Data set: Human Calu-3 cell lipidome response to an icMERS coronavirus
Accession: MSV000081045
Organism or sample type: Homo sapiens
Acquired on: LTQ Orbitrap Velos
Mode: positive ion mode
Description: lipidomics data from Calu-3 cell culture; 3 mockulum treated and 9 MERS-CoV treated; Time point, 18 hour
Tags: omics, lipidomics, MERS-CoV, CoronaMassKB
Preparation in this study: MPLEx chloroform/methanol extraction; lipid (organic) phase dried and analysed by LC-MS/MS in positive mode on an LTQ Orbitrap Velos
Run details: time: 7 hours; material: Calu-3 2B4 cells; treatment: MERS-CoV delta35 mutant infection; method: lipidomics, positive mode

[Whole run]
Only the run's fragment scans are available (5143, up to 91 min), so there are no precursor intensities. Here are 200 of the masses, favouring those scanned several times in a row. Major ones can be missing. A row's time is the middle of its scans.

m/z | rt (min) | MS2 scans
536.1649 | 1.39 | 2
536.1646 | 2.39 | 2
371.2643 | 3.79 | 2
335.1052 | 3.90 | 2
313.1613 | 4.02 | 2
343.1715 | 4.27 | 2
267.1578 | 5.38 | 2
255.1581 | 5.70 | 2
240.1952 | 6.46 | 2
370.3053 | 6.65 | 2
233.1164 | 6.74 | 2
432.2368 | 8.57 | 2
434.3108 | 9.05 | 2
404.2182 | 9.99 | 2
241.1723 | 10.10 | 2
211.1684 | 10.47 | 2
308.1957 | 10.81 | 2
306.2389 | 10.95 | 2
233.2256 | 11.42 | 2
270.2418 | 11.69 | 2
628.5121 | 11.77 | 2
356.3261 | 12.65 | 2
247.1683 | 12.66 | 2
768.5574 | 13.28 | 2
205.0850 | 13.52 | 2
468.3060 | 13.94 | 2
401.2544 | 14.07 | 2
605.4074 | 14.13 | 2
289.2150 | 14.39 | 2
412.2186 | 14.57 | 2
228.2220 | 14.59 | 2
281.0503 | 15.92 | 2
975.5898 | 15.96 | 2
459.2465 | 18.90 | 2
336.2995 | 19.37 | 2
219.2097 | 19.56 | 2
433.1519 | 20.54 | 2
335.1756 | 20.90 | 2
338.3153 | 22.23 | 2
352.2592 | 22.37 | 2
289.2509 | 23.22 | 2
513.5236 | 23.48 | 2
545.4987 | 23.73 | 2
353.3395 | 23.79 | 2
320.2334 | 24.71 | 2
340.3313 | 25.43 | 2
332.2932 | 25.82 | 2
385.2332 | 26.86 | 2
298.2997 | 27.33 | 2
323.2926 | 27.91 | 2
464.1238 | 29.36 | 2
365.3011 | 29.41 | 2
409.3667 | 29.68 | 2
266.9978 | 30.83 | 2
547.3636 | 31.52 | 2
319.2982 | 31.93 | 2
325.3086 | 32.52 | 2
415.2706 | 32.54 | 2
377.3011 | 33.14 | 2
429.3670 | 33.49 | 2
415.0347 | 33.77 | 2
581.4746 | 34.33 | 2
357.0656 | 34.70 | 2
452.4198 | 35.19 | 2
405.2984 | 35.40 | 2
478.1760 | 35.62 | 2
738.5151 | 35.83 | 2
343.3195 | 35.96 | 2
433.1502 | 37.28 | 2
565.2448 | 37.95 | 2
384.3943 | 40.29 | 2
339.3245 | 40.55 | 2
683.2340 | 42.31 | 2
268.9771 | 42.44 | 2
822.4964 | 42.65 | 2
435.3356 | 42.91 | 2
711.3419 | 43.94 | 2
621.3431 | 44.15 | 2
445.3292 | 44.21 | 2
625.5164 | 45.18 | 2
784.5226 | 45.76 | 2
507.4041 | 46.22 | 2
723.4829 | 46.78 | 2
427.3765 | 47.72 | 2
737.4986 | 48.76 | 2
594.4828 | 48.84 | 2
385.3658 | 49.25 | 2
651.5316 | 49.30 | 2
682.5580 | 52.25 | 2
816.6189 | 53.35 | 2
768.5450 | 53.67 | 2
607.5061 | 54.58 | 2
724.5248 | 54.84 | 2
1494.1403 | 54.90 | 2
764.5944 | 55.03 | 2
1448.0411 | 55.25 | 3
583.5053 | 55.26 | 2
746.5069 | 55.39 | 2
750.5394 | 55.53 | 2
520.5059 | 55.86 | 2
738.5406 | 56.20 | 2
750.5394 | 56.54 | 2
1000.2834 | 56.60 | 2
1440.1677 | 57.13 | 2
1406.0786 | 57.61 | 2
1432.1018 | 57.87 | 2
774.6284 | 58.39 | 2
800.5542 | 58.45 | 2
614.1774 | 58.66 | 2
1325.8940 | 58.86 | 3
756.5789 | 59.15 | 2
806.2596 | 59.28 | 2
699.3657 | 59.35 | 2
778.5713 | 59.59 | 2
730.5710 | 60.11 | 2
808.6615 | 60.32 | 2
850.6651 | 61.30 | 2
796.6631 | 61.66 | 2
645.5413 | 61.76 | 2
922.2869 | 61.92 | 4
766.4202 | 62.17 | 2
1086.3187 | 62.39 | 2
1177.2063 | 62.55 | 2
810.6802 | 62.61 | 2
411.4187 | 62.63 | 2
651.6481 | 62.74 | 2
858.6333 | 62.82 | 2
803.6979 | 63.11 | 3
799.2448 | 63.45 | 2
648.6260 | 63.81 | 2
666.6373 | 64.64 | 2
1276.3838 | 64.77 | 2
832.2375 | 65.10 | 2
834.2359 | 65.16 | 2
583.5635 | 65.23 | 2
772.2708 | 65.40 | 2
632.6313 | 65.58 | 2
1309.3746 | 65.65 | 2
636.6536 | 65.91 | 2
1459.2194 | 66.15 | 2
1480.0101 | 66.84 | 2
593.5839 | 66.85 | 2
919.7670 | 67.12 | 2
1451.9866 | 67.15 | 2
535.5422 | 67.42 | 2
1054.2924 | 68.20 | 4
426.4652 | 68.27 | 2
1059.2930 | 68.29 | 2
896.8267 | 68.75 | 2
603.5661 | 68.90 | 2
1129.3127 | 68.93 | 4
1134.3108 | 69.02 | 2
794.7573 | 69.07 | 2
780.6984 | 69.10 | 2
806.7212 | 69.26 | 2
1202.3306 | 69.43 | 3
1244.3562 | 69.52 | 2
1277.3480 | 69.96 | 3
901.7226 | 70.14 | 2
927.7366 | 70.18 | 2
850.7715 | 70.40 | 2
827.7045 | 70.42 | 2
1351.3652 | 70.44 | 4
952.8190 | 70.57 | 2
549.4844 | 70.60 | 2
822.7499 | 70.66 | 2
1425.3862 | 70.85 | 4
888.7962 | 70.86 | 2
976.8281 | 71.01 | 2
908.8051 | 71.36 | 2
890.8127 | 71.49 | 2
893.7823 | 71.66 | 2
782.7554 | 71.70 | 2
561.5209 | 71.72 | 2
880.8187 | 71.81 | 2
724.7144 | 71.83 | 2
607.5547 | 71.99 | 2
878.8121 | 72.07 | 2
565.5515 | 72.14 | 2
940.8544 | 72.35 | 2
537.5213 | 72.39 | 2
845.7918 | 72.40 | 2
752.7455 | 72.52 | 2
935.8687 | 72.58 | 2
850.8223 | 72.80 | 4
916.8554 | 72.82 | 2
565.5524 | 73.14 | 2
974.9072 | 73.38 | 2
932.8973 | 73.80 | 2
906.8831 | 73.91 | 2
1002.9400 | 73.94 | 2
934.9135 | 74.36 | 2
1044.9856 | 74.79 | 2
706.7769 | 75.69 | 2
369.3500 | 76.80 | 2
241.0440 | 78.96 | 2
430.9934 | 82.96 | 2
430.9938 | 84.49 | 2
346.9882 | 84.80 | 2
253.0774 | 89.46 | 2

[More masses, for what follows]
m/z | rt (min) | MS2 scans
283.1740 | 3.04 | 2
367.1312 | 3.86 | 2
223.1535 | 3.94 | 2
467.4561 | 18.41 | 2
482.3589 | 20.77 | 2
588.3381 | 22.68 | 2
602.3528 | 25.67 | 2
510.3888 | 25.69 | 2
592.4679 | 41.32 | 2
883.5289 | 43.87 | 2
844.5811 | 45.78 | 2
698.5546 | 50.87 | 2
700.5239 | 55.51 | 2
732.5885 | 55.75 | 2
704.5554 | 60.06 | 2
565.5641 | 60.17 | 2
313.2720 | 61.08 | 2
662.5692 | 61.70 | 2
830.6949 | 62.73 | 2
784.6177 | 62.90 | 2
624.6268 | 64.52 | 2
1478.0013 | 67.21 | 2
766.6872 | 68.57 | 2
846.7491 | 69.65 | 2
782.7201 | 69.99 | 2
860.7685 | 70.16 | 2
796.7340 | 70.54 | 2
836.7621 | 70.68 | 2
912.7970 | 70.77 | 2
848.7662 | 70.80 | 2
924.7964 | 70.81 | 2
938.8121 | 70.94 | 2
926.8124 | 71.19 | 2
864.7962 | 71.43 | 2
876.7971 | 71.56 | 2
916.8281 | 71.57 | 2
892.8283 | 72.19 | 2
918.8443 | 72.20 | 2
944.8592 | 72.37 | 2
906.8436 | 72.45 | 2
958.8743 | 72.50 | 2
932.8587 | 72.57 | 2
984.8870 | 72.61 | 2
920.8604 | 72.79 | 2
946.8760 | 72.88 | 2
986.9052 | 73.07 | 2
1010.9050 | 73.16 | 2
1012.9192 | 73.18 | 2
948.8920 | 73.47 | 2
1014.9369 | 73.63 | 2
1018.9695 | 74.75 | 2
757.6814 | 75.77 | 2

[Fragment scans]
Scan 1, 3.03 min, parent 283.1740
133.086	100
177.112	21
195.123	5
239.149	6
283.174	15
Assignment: Best structure, with high confidence: Hexaethylene glycol, OCCOCCOCCOCCOCCOCCO (C12H26O7, [M+H]+). Confidence 0.96.
Peak assignments: 283.174 precursor; 239.149 C10H23O6+ (C2H4O lost); 195.123 C8H19O5+ (*OCCOCCOCCOCCO); 177.112 C8H17O4+ (*CCOCCOCCOCCO); 133.086 C6H13O3+ (*CCOCCOCCO)
Candidates for C12H26O7 [M+H]+, with the chance of each: Hexaethylene glycol, OCCOCCOCCOCCOCCOCCO: 0.96; other: 0.04

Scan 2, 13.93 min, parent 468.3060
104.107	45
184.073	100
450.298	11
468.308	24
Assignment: [M+H]+ of LPC 14:0, C22H46NO7P (rule-based lipid annotation). Branching and the place of the chain on the backbone are not determined.
Peak assignments: 468.308 precursor; 450.298 C22H45NO6P+ (H2O lost); 184.073 C5H15NO4P+; 104.107 C5H14NO+

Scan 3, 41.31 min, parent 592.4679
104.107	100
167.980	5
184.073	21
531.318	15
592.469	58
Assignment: [M+H]+ of LPC O-24:1, C32H66NO6P. Confidence 0.92.
Peak assignments: 592.469 precursor; 184.073 C5H15NO4P+; 104.107 C5H14NO+

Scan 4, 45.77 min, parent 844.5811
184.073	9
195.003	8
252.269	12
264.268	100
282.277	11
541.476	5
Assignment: Tentatively the lipid PE 44:8 (C49H82NO8P, [M+H]+). A better scan would help confirm this. Confidence 0.69.
Peak assignments: 264.268 C18H34N+; 252.269 C17H34N+; 184.073 C5H15NO4P+

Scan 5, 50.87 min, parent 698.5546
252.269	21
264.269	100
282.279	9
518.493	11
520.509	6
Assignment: Fragments are those of a hexosylceramide. Mass fits HexCer 18:1;O2/16:1, C40H75NO8, as [M+H]+.
Peak assignments: 520.509 C34H66NO2+; 518.493 C34H64NO2+; 282.279 C18H36NO+; 264.269 C18H34N+; 252.269 C17H34N+

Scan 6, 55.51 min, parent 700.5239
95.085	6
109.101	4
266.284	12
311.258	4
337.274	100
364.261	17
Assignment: C39H74NO7P, seen as [M+H]+: PE O-34:3.
Peak assignments: 364.261 C18H39NO4P+; 337.274 C21H37O3+; 266.284 C18H36N+; 109.101 C8H13+; 95.085 C7H11+

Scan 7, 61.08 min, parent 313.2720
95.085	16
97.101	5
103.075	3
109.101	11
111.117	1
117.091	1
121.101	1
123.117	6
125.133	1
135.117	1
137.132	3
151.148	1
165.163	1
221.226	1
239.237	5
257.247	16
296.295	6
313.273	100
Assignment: Likely the lipid MG 16:0 (C19H38O4, [M+H-H2O]+). Confidence 0.73.
Peak assignments: 313.273 precursor; 257.247 C16H33O2+ (C3H4O lost); 239.237 C16H31O+ (C3H6O2 lost); 221.226 C16H29+ (C3H8O3 lost); 165.163 C12H21+; 151.148 C11H19+; 137.132 C10H17+; 135.117 C10H15+; 125.133 C9H17+; 123.117 C9H15+; 121.101 C9H13+; 117.091 C6H13O2+; 111.117 C8H15+; 109.101 C8H13+; 103.075 C5H11O2+; 97.101 C7H13+; 95.085 C7H11+

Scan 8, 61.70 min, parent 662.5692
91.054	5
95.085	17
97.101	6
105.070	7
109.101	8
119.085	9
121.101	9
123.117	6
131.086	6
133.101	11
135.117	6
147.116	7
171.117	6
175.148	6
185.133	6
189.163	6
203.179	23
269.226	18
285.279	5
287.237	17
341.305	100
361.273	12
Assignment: DG 18:0_20:4, C41H72O5, [M+NH4]+ (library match).
Peak assignments: 361.273 C23H37O3+; 341.305 C21H41O3+; 287.237 C20H31O+; 285.279 C18H37O2+; 269.226 C20H29+; 203.179 C15H23+; 189.163 C14H21+; 185.133 C14H17+; 175.148 C13H19+; 171.117 C13H15+; 147.116 C11H15+; 135.117 C10H15+; 133.101 C10H13+; 131.086 C10H11+; 123.117 C9H15+; 121.101 C9H13+; 119.085 C9H11+; 109.101 C8H13+; 105.070 C8H9+; 97.101 C7H13+; 95.085 C7H11+; 91.054 C7H7+

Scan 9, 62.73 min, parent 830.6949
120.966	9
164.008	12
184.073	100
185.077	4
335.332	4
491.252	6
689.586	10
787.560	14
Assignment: Level 3: PC O-40:1 | C48H96NO7P | [M+H]+.
Peak assignments: 689.586 C40H82O6P+; 335.332 C23H43O+; 184.073 C5H15NO4P+

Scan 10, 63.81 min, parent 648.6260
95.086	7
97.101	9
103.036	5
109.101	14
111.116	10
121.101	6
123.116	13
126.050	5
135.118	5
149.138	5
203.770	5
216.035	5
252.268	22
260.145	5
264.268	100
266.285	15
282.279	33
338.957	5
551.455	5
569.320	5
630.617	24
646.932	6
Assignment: Fragments are those of a ceramide. Mass fits Cer 18:1;O2/24:1, C42H81NO3, as [M+H]+.
Peak assignments: 630.617 C42H80NO2+ (H2O lost); 282.279 C18H36NO+; 266.285 C18H36N+; 264.268 C18H34N+; 252.268 C17H34N+; 123.116 C9H15+; 121.101 C9H13+; 111.116 C8H15+; 109.101 C8H13+; 97.101 C7H13+; 95.086 C7H11+

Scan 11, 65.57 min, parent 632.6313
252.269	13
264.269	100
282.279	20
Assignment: [M+H-H2O]+ of Cer 18:1;O2/24:0, C42H83NO3 (rule-based lipid annotation).
Peak assignments: 282.279 C18H36NO+; 264.269 C18H34N+; 252.269 C17H34N+

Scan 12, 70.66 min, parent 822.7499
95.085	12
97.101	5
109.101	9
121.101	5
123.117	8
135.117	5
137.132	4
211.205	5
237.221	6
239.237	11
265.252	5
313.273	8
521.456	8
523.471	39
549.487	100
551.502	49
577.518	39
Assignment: [M+NH4]+ of TG 48:1, C51H96O6 (rule-based lipid annotation).
Peak assignments: 577.518 C37H69O4+; 551.502 C35H67O4+; 549.487 C35H65O4+; 523.471 C33H63O4+; 521.456 C33H61O4+; 313.273 C19H37O3+; 265.252 C18H33O+; 239.237 C16H31O+; 237.221 C16H29O+; 211.205 C14H27O+; 137.132 C10H17+; 135.117 C10H15+; 123.117 C9H15+; 121.101 C9H13+; 109.101 C8H13+; 97.101 C7H13+; 95.085 C7H11+

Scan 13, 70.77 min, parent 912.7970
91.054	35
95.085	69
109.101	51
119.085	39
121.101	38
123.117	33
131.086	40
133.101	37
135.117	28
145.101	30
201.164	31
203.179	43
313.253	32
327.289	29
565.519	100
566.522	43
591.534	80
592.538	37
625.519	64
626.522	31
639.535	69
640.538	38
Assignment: Lipid: TG 55:5 (C58H102O6, [M+NH4]+).
Peak assignments: 639.535 C42H71O4+; 625.519 C41H69O4+; 591.534 C38H71O4+; 565.519 C36H69O4+; 327.289 C20H39O3+; 313.253 C22H33O+; 203.179 C15H23+; 201.164 C15H21+; 145.101 C11H13+; 135.117 C10H15+; 133.101 C10H13+; 131.086 C10H11+; 123.117 C9H15+; 121.101 C9H13+; 119.085 C9H11+; 109.101 C8H13+; 95.085 C7H11+; 91.054 C7H7+

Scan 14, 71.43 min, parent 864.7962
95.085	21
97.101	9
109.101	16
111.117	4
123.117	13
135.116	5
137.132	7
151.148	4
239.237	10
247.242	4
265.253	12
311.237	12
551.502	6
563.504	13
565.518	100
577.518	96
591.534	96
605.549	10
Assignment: Level 3: TG 51:1 | C54H102O6 | [M+NH4]+. Sum composition; the individual chains are not resolved.
Peak assignments: 605.549 C39H73O4+; 591.534 C38H71O4+; 577.518 C37H69O4+; 565.518 C36H69O4+; 563.504 C36H67O4+; 551.502 C35H67O4+; 311.237 C22H31O+; 265.253 C18H33O+; 247.242 C18H31+; 239.237 C16H31O+; 151.148 C11H19+; 137.132 C10H17+; 135.116 C10H15+; 123.117 C9H15+; 111.117 C8H15+; 109.101 C8H13+; 97.101 C7H13+; 95.085 C7H11+

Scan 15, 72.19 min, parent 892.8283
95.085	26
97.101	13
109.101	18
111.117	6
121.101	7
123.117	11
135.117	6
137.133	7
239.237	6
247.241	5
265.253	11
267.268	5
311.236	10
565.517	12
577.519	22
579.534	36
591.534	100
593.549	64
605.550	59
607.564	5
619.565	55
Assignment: [M+NH4]+ of TG 53:1, C56H106O6 (rule-based lipid annotation).
Peak assignments: 619.565 C40H75O4+; 607.564 C39H75O4+; 605.550 C39H73O4+; 593.549 C38H73O4+; 591.534 C38H71O4+; 579.534 C37H71O4+; 577.519 C37H69O4+; 565.517 C36H69O4+; 311.236 C22H31O+; 267.268 C18H35O+; 265.253 C18H33O+; 239.237 C16H31O+; 137.133 C10H17+; 135.117 C10H15+; 123.117 C9H15+; 121.101 C9H13+; 111.117 C8H15+; 109.101 C8H13+; 97.101 C7H13+; 95.085 C7H11+

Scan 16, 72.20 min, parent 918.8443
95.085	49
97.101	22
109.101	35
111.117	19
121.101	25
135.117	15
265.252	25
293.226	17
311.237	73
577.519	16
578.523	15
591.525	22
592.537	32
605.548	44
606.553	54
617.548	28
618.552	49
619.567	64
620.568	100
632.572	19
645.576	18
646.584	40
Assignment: triacylglycerol; TG 55:2; C58H108O6; [M+NH4]+.
Peak assignments: 632.572 C41H76O4+•; 619.567 C40H75O4+; 617.548 C40H73O4+; 605.548 C39H73O4+; 577.519 C37H69O4+; 311.237 C22H31O+; 293.226 C22H29+; 265.252 C18H33O+; 135.117 C10H15+; 121.101 C9H13+; 111.117 C8H15+; 109.101 C8H13+; 97.101 C7H13+; 95.085 C7H11+

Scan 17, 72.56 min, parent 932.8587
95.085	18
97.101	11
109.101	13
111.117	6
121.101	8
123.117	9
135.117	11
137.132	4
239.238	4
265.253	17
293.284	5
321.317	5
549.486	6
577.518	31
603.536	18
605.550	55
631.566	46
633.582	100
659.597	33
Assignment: triacylglycerol; TG 56:2; C59H110O6; [M+NH4]+.
Peak assignments: 659.597 C43H79O4+; 633.582 C41H77O4+; 631.566 C41H75O4+; 605.550 C39H73O4+; 603.536 C39H71O4+; 577.518 C37H69O4+; 549.486 C35H65O4+; 293.284 C20H37O+; 265.253 C18H33O+; 137.132 C10H17+; 135.117 C10H15+; 123.117 C9H15+; 121.101 C9H13+; 111.117 C8H15+; 109.101 C8H13+; 97.101 C7H13+; 95.085 C7H11+

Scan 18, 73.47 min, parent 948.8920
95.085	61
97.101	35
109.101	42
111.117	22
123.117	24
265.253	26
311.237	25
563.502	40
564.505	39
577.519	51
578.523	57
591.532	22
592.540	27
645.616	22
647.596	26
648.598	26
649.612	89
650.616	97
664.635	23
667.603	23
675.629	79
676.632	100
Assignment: Lipid: TG 57:1 (C60H114O6, [M+NH4]+).
Peak assignments: 675.629 C44H83O4+; 649.612 C42H81O4+; 647.596 C42H79O4+; 645.616 C43H81O3+; 591.532 C38H71O4+; 577.519 C37H69O4+; 563.502 C36H67O4+; 311.237 C22H31O+; 265.253 C18H33O+; 123.117 C9H15+; 111.117 C8H15+; 109.101 C8H13+; 97.101 C7H13+; 95.085 C7H11+

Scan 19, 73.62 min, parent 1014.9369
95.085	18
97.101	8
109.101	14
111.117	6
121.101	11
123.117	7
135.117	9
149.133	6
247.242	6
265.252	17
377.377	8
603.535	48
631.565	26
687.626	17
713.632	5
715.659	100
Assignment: triacylglycerol; TG 62:3; C65H120O6; [M+NH4]+.
Peak assignments: 715.659 C47H87O4+; 687.626 C45H83O4+; 631.565 C41H75O4+; 603.535 C39H71O4+; 377.377 C26H49O+; 265.252 C18H33O+; 247.242 C18H31+; 149.133 C11H17+; 135.117 C10H15+; 123.117 C9H15+; 121.101 C9H13+; 111.117 C8H15+; 109.101 C8H13+; 97.101 C7H13+; 95.085 C7H11+

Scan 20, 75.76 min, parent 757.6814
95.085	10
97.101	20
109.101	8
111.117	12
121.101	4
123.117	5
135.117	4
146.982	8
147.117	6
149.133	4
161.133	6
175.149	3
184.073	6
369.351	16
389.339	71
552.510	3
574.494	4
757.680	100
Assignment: Likely the lipid CE 24:1 (C51H90O2, [M+Na]+). Confidence 0.72.
Peak assignments: 757.680 precursor; 389.339 C24H46NaO2+; 369.351 C27H45+; 175.149 C13H19+; 161.133 C12H17+; 149.133 C11H17+; 147.117 C11H15+; 135.117 C10H15+; 123.117 C9H15+; 121.101 C9H13+; 111.117 C8H15+; 109.101 C8H13+; 97.101 C7H13+; 95.085 C7H11+

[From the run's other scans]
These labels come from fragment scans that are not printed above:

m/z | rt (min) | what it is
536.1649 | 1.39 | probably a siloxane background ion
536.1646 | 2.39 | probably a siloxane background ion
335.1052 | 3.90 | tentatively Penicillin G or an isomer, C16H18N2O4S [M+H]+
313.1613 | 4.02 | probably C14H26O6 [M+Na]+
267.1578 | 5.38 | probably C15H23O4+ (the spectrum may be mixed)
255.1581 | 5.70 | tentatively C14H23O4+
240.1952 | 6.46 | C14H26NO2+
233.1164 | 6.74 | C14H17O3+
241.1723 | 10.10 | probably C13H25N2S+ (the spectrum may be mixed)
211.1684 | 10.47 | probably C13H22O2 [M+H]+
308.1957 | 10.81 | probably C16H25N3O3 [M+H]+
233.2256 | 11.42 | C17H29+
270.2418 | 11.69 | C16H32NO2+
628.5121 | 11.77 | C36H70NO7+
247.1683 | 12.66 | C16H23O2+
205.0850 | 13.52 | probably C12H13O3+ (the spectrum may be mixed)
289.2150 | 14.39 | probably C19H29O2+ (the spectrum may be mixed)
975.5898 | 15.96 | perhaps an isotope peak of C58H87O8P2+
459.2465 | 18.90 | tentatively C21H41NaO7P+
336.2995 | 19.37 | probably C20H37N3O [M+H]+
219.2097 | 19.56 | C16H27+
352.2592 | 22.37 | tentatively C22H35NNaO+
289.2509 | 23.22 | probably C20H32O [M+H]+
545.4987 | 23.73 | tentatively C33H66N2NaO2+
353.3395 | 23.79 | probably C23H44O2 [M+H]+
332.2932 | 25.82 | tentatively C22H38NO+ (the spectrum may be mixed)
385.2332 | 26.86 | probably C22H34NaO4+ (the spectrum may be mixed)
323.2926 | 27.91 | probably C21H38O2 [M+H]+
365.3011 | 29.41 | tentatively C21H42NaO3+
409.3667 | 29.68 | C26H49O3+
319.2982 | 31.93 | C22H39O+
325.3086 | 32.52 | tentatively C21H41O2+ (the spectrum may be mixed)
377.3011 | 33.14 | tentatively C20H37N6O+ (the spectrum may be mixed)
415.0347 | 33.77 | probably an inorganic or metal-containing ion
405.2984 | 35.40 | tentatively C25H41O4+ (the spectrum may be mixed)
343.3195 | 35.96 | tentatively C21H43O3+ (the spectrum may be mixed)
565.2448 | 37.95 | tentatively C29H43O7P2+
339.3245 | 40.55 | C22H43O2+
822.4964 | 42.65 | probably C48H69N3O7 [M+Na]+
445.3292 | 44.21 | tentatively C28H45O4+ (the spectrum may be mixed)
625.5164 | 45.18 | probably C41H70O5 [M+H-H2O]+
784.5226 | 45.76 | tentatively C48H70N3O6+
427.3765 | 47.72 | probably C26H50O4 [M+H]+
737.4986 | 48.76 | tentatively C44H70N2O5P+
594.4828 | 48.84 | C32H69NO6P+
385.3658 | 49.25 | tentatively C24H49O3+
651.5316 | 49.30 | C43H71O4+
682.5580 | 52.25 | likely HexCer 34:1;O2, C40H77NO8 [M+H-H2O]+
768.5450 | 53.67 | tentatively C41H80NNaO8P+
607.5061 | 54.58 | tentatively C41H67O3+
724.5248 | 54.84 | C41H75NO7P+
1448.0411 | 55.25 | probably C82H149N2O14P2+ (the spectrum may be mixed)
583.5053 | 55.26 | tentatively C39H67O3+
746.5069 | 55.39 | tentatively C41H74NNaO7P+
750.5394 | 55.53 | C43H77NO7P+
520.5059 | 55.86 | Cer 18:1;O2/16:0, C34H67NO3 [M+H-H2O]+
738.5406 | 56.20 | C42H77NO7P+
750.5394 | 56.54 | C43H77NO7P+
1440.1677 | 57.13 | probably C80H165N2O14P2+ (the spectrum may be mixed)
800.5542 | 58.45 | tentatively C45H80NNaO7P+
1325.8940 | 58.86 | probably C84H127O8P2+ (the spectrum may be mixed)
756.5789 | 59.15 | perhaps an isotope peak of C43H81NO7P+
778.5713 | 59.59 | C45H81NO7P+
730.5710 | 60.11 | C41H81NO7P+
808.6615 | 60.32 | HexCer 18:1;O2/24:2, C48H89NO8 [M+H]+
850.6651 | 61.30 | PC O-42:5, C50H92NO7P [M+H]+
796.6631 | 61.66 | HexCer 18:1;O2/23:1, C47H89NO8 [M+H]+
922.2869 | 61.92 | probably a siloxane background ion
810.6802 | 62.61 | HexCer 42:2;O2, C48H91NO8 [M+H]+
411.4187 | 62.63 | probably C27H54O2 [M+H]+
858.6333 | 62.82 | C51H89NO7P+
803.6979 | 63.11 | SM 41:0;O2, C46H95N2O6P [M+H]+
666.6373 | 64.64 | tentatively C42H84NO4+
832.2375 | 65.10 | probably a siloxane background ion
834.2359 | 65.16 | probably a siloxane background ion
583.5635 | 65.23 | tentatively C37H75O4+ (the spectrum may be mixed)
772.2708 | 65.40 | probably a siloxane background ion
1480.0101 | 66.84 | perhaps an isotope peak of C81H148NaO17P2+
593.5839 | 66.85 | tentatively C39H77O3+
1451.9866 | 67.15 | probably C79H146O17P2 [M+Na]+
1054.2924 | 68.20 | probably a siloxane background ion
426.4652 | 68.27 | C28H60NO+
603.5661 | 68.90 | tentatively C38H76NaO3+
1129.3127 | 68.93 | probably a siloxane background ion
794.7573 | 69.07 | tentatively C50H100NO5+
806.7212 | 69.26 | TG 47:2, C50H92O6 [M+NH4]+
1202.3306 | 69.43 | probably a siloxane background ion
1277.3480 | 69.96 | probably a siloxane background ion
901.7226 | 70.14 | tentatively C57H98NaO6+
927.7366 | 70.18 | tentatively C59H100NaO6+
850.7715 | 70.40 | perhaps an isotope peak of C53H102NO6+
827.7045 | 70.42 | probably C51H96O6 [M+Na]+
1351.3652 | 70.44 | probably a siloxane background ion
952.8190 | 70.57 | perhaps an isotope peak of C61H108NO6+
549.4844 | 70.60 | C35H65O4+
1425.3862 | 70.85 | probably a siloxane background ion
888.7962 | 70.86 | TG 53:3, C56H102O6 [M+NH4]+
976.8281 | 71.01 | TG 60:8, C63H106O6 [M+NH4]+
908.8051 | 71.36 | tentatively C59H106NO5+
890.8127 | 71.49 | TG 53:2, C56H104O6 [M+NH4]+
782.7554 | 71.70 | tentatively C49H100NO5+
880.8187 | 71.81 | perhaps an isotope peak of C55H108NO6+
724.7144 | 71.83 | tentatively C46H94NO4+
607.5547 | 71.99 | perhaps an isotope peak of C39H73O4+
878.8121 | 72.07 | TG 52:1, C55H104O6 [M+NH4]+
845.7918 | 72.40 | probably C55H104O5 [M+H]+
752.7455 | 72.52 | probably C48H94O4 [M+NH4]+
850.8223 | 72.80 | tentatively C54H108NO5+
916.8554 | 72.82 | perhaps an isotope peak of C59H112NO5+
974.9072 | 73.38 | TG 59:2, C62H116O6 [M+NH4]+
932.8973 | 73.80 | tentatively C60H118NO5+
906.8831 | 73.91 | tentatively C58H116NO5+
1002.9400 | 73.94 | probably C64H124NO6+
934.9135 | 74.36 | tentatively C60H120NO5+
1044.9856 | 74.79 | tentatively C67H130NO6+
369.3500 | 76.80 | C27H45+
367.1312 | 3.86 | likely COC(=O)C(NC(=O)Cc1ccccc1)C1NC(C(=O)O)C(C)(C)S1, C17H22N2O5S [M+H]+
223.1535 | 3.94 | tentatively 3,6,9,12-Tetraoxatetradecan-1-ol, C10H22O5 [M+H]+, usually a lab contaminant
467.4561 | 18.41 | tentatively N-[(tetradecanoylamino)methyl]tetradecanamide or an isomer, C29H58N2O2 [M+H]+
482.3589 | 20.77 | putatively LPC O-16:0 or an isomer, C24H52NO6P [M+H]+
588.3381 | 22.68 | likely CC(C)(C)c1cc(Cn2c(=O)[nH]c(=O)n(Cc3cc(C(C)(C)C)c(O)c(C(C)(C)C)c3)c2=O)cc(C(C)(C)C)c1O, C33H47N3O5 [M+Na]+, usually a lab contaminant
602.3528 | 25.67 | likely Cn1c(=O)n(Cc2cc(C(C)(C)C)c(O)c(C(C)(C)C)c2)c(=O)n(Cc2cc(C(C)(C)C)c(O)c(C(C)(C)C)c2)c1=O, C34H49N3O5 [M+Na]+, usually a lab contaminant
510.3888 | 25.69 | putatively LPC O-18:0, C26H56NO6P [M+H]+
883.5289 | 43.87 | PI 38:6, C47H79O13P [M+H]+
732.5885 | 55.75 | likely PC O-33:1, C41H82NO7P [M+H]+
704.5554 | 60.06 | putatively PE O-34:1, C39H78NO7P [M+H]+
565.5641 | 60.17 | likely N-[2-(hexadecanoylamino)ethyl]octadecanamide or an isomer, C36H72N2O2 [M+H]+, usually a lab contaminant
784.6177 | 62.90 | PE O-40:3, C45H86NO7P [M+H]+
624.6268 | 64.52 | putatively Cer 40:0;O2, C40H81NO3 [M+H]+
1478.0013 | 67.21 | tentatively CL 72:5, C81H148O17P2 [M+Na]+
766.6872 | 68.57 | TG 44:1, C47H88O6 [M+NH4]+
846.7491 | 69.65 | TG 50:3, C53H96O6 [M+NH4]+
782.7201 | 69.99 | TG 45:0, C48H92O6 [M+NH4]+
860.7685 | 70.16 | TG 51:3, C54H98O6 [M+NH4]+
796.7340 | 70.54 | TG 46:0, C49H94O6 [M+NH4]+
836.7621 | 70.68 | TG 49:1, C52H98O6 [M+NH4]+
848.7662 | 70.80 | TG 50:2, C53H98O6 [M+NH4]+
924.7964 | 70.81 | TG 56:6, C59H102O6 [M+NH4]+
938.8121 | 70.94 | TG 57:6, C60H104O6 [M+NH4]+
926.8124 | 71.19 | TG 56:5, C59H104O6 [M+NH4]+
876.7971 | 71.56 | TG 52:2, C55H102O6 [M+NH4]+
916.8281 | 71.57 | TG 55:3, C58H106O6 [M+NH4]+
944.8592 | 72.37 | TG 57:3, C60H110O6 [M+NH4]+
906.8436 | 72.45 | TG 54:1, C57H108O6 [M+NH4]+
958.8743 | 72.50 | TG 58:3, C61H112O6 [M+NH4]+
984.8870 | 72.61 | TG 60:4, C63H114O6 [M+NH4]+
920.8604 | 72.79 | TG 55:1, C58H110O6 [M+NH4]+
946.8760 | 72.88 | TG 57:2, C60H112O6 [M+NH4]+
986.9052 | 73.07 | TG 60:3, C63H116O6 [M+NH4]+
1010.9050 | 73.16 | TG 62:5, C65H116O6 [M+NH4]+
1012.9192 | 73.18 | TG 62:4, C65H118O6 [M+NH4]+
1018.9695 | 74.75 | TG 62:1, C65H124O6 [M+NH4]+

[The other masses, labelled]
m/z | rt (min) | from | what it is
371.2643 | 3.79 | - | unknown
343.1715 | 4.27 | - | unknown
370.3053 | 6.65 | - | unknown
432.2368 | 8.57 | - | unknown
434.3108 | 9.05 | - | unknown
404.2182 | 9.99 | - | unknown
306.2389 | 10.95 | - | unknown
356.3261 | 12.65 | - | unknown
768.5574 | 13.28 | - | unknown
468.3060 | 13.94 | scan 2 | LPC 14:0, C22H46NO7P [M+H]+
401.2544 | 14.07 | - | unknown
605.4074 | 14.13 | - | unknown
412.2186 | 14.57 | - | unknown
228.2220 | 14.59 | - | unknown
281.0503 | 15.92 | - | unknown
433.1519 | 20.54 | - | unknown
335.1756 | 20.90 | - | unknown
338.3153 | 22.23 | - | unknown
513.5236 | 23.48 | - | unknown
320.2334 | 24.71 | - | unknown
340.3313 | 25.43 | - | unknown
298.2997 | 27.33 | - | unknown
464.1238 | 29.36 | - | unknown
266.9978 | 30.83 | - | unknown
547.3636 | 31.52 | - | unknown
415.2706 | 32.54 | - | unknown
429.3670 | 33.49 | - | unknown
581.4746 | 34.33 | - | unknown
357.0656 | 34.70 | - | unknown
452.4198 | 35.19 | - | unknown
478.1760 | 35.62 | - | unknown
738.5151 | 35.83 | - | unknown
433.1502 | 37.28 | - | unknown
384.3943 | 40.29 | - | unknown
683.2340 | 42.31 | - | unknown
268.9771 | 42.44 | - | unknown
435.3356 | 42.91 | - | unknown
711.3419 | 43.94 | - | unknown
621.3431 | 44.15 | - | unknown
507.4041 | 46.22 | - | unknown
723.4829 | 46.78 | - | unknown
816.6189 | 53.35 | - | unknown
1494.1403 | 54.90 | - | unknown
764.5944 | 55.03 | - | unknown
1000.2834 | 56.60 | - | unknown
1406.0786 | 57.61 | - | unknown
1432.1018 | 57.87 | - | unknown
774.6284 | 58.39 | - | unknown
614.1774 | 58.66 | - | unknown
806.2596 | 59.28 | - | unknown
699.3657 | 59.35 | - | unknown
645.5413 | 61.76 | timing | probably [M+H]+ of the molecule that gives 662.5692 (putatively DG 18:0_20:4)
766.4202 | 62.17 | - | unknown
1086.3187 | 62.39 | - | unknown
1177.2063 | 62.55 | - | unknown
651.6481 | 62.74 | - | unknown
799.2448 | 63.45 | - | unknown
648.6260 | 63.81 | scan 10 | Cer 18:1;O2/24:1, C42H81NO3 [M+H]+
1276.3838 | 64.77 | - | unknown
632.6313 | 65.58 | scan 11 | Cer 18:1;O2/24:0, C42H83NO3 [M+H-H2O]+
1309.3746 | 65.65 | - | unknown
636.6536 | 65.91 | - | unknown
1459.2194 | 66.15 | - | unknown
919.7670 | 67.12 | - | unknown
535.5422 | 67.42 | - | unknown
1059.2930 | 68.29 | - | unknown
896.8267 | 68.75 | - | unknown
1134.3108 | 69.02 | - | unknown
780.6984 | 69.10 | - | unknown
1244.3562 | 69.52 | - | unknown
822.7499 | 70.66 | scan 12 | TG 48:1, C51H96O6 [M+NH4]+
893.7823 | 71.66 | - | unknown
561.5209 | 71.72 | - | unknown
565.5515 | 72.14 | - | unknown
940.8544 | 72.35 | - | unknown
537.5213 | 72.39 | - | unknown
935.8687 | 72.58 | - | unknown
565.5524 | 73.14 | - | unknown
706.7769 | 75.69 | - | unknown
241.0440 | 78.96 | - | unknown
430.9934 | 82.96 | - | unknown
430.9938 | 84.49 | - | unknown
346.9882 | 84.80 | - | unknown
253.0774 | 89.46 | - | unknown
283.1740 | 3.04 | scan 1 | Hexaethylene glycol, C12H26O7 [M+H]+, usually a lab contaminant
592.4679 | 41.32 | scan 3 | LPC O-24:1, C32H66NO6P [M+H]+
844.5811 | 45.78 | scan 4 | tentatively PE 44:8, C49H82NO8P [M+H]+
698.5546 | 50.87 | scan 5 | HexCer 18:1;O2/16:1, C40H75NO8 [M+H]+
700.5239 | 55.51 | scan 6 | putatively PE O-34:3, C39H74NO7P [M+H]+
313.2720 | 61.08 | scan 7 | likely MG 16:0, C19H38O4 [M+H-H2O]+
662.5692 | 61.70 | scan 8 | putatively DG 18:0_20:4, C41H72O5 [M+NH4]+
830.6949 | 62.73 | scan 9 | PC O-40:1, C48H96NO7P [M+H]+
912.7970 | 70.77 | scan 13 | TG 55:5, C58H102O6 [M+NH4]+
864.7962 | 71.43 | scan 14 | TG 51:1, C54H102O6 [M+NH4]+
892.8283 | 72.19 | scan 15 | TG 53:1, C56H106O6 [M+NH4]+
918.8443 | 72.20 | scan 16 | TG 55:2, C58H108O6 [M+NH4]+
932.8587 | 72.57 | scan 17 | TG 56:2, C59H110O6 [M+NH4]+
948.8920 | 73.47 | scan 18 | TG 57:1, C60H114O6 [M+NH4]+
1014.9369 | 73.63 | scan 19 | TG 62:3, C65H120O6 [M+NH4]+
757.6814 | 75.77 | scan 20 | likely CE 24:1, C51H90O2 [M+Na]+

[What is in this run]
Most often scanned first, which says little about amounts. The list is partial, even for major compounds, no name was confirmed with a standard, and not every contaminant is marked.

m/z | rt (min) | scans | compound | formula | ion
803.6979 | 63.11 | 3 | SM 41:0;O2 | C46H95N2O6P | [M+H]+
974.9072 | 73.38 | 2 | TG 59:2 | C62H116O6 | [M+NH4]+
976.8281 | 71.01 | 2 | TG 60:8 | C63H106O6 | [M+NH4]+
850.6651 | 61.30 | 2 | PC O-42:5 | C50H92NO7P | [M+H]+
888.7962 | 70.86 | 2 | TG 53:3 | C56H102O6 | [M+NH4]+
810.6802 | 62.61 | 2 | HexCer 42:2;O2 | C48H91NO8 | [M+H]+
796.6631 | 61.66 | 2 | HexCer 18:1;O2/23:1 | C47H89NO8 | [M+H]+
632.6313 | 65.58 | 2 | Cer 18:1;O2/24:0 | C42H83NO3 | [M+H-H2O]+
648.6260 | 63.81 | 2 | Cer 18:1;O2/24:1 | C42H81NO3 | [M+H]+
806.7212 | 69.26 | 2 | TG 47:2 | C50H92O6 | [M+NH4]+
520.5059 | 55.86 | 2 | Cer 18:1;O2/16:0 | C34H67NO3 | [M+H-H2O]+
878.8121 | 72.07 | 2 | TG 52:1 | C55H104O6 | [M+NH4]+
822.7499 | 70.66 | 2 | TG 48:1 | C51H96O6 | [M+NH4]+
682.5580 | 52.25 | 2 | likely HexCer 34:1;O2 | C40H77NO8 | [M+H-H2O]+
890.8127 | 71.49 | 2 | TG 53:2 | C56H104O6 | [M+NH4]+
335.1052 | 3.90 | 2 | tentatively Penicillin G or an isomer | C16H18N2O4S | [M+H]+
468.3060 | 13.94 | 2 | LPC 14:0 | C22H46NO7P | [M+H]+
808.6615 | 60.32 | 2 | HexCer 18:1;O2/24:2 | C48H89NO8 | [M+H]+
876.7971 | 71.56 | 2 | TG 52:2 | C55H102O6 | [M+NH4]+
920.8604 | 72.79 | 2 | TG 55:1 | C58H110O6 | [M+NH4]+
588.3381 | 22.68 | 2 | likely CC(C)(C)c1cc(Cn2c(=O)[nH]c(=O)n(Cc3cc(C(C)(C)C)c(O)c(C(C)(C)C)c3)c2=O)cc(C(C)(C)C)c1O, usually a lab contaminant | C33H47N3O5 | [M+Na]+
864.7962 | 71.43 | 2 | TG 51:1 | C54H102O6 | [M+NH4]+
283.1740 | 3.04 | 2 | Hexaethylene glycol, usually a lab contaminant | C12H26O7 | [M+H]+
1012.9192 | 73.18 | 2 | TG 62:4 | C65H118O6 | [M+NH4]+
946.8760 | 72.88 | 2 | TG 57:2 | C60H112O6 | [M+NH4]+
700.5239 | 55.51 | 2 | putatively PE O-34:3 | C39H74NO7P | [M+H]+
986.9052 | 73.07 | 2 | TG 60:3 | C63H116O6 | [M+NH4]+
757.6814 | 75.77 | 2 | likely CE 24:1 | C51H90O2 | [M+Na]+
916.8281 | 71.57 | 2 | TG 55:3 | C58H106O6 | [M+NH4]+
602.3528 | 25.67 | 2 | likely Cn1c(=O)n(Cc2cc(C(C)(C)C)c(O)c(C(C)(C)C)c2)c(=O)n(Cc2cc(C(C)(C)C)c(O)c(C(C)(C)C)c2)c1=O, usually a lab contaminant | C34H49N3O5 | [M+Na]+
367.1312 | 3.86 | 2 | likely COC(=O)C(NC(=O)Cc1ccccc1)C1NC(C(=O)O)C(C)(C)S1 | C17H22N2O5S | [M+H]+
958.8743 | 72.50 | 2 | TG 58:3 | C61H112O6 | [M+NH4]+
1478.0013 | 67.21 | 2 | tentatively CL 72:5 | C81H148O17P2 | [M+Na]+
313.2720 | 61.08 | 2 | likely MG 16:0 | C19H38O4 | [M+H-H2O]+
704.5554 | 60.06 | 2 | putatively PE O-34:1 | C39H78NO7P | [M+H]+
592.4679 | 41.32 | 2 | LPC O-24:1 | C32H66NO6P | [M+H]+
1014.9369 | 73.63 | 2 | TG 62:3 | C65H120O6 | [M+NH4]+
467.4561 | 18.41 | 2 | tentatively N-[(tetradecanoylamino)methyl]tetradecanamide or an isomer | C29H58N2O2 | [M+H]+
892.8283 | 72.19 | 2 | TG 53:1 | C56H106O6 | [M+NH4]+
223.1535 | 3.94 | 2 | tentatively 3,6,9,12-Tetraoxatetradecan-1-ol, usually a lab contaminant | C10H22O5 | [M+H]+
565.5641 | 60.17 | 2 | likely N-[2-(hexadecanoylamino)ethyl]octadecanamide or an isomer, usually a lab contaminant | C36H72N2O2 | [M+H]+
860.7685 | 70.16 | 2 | TG 51:3 | C54H98O6 | [M+NH4]+
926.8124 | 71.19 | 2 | TG 56:5 | C59H104O6 | [M+NH4]+
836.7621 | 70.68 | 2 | TG 49:1 | C52H98O6 | [M+NH4]+
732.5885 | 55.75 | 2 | likely PC O-33:1 | C41H82NO7P | [M+H]+
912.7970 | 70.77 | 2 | TG 55:5 | C58H102O6 | [M+NH4]+
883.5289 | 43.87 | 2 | PI 38:6 | C47H79O13P | [M+H]+
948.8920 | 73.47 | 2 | TG 57:1 | C60H114O6 | [M+NH4]+
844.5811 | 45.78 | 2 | tentatively PE 44:8 | C49H82NO8P | [M+H]+
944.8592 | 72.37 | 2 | TG 57:3 | C60H110O6 | [M+NH4]+
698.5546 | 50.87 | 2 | HexCer 18:1;O2/16:1 | C40H75NO8 | [M+H]+
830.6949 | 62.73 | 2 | PC O-40:1 | C48H96NO7P | [M+H]+
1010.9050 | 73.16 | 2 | TG 62:5 | C65H116O6 | [M+NH4]+
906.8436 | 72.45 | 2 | TG 54:1 | C57H108O6 | [M+NH4]+
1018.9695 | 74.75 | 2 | TG 62:1 | C65H124O6 | [M+NH4]+
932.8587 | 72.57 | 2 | TG 56:2 | C59H110O6 | [M+NH4]+
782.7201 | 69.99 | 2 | TG 45:0 | C48H92O6 | [M+NH4]+
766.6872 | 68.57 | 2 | TG 44:1 | C47H88O6 | [M+NH4]+
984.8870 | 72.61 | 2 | TG 60:4 | C63H114O6 | [M+NH4]+
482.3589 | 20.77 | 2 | putatively LPC O-16:0 or an isomer | C24H52NO6P | [M+H]+
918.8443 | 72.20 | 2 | TG 55:2 | C58H108O6 | [M+NH4]+
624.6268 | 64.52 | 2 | putatively Cer 40:0;O2 | C40H81NO3 | [M+H]+
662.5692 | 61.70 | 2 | putatively DG 18:0_20:4 | C41H72O5 | [M+NH4]+
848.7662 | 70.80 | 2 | TG 50:2 | C53H98O6 | [M+NH4]+
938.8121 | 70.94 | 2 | TG 57:6 | C60H104O6 | [M+NH4]+
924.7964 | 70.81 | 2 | TG 56:6 | C59H102O6 | [M+NH4]+
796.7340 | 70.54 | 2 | TG 46:0 | C49H94O6 | [M+NH4]+
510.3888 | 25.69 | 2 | putatively LPC O-18:0 | C26H56NO6P | [M+H]+
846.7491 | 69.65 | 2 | TG 50:3 | C53H96O6 | [M+NH4]+
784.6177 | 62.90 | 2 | PE O-40:3 | C45H86NO7P | [M+H]+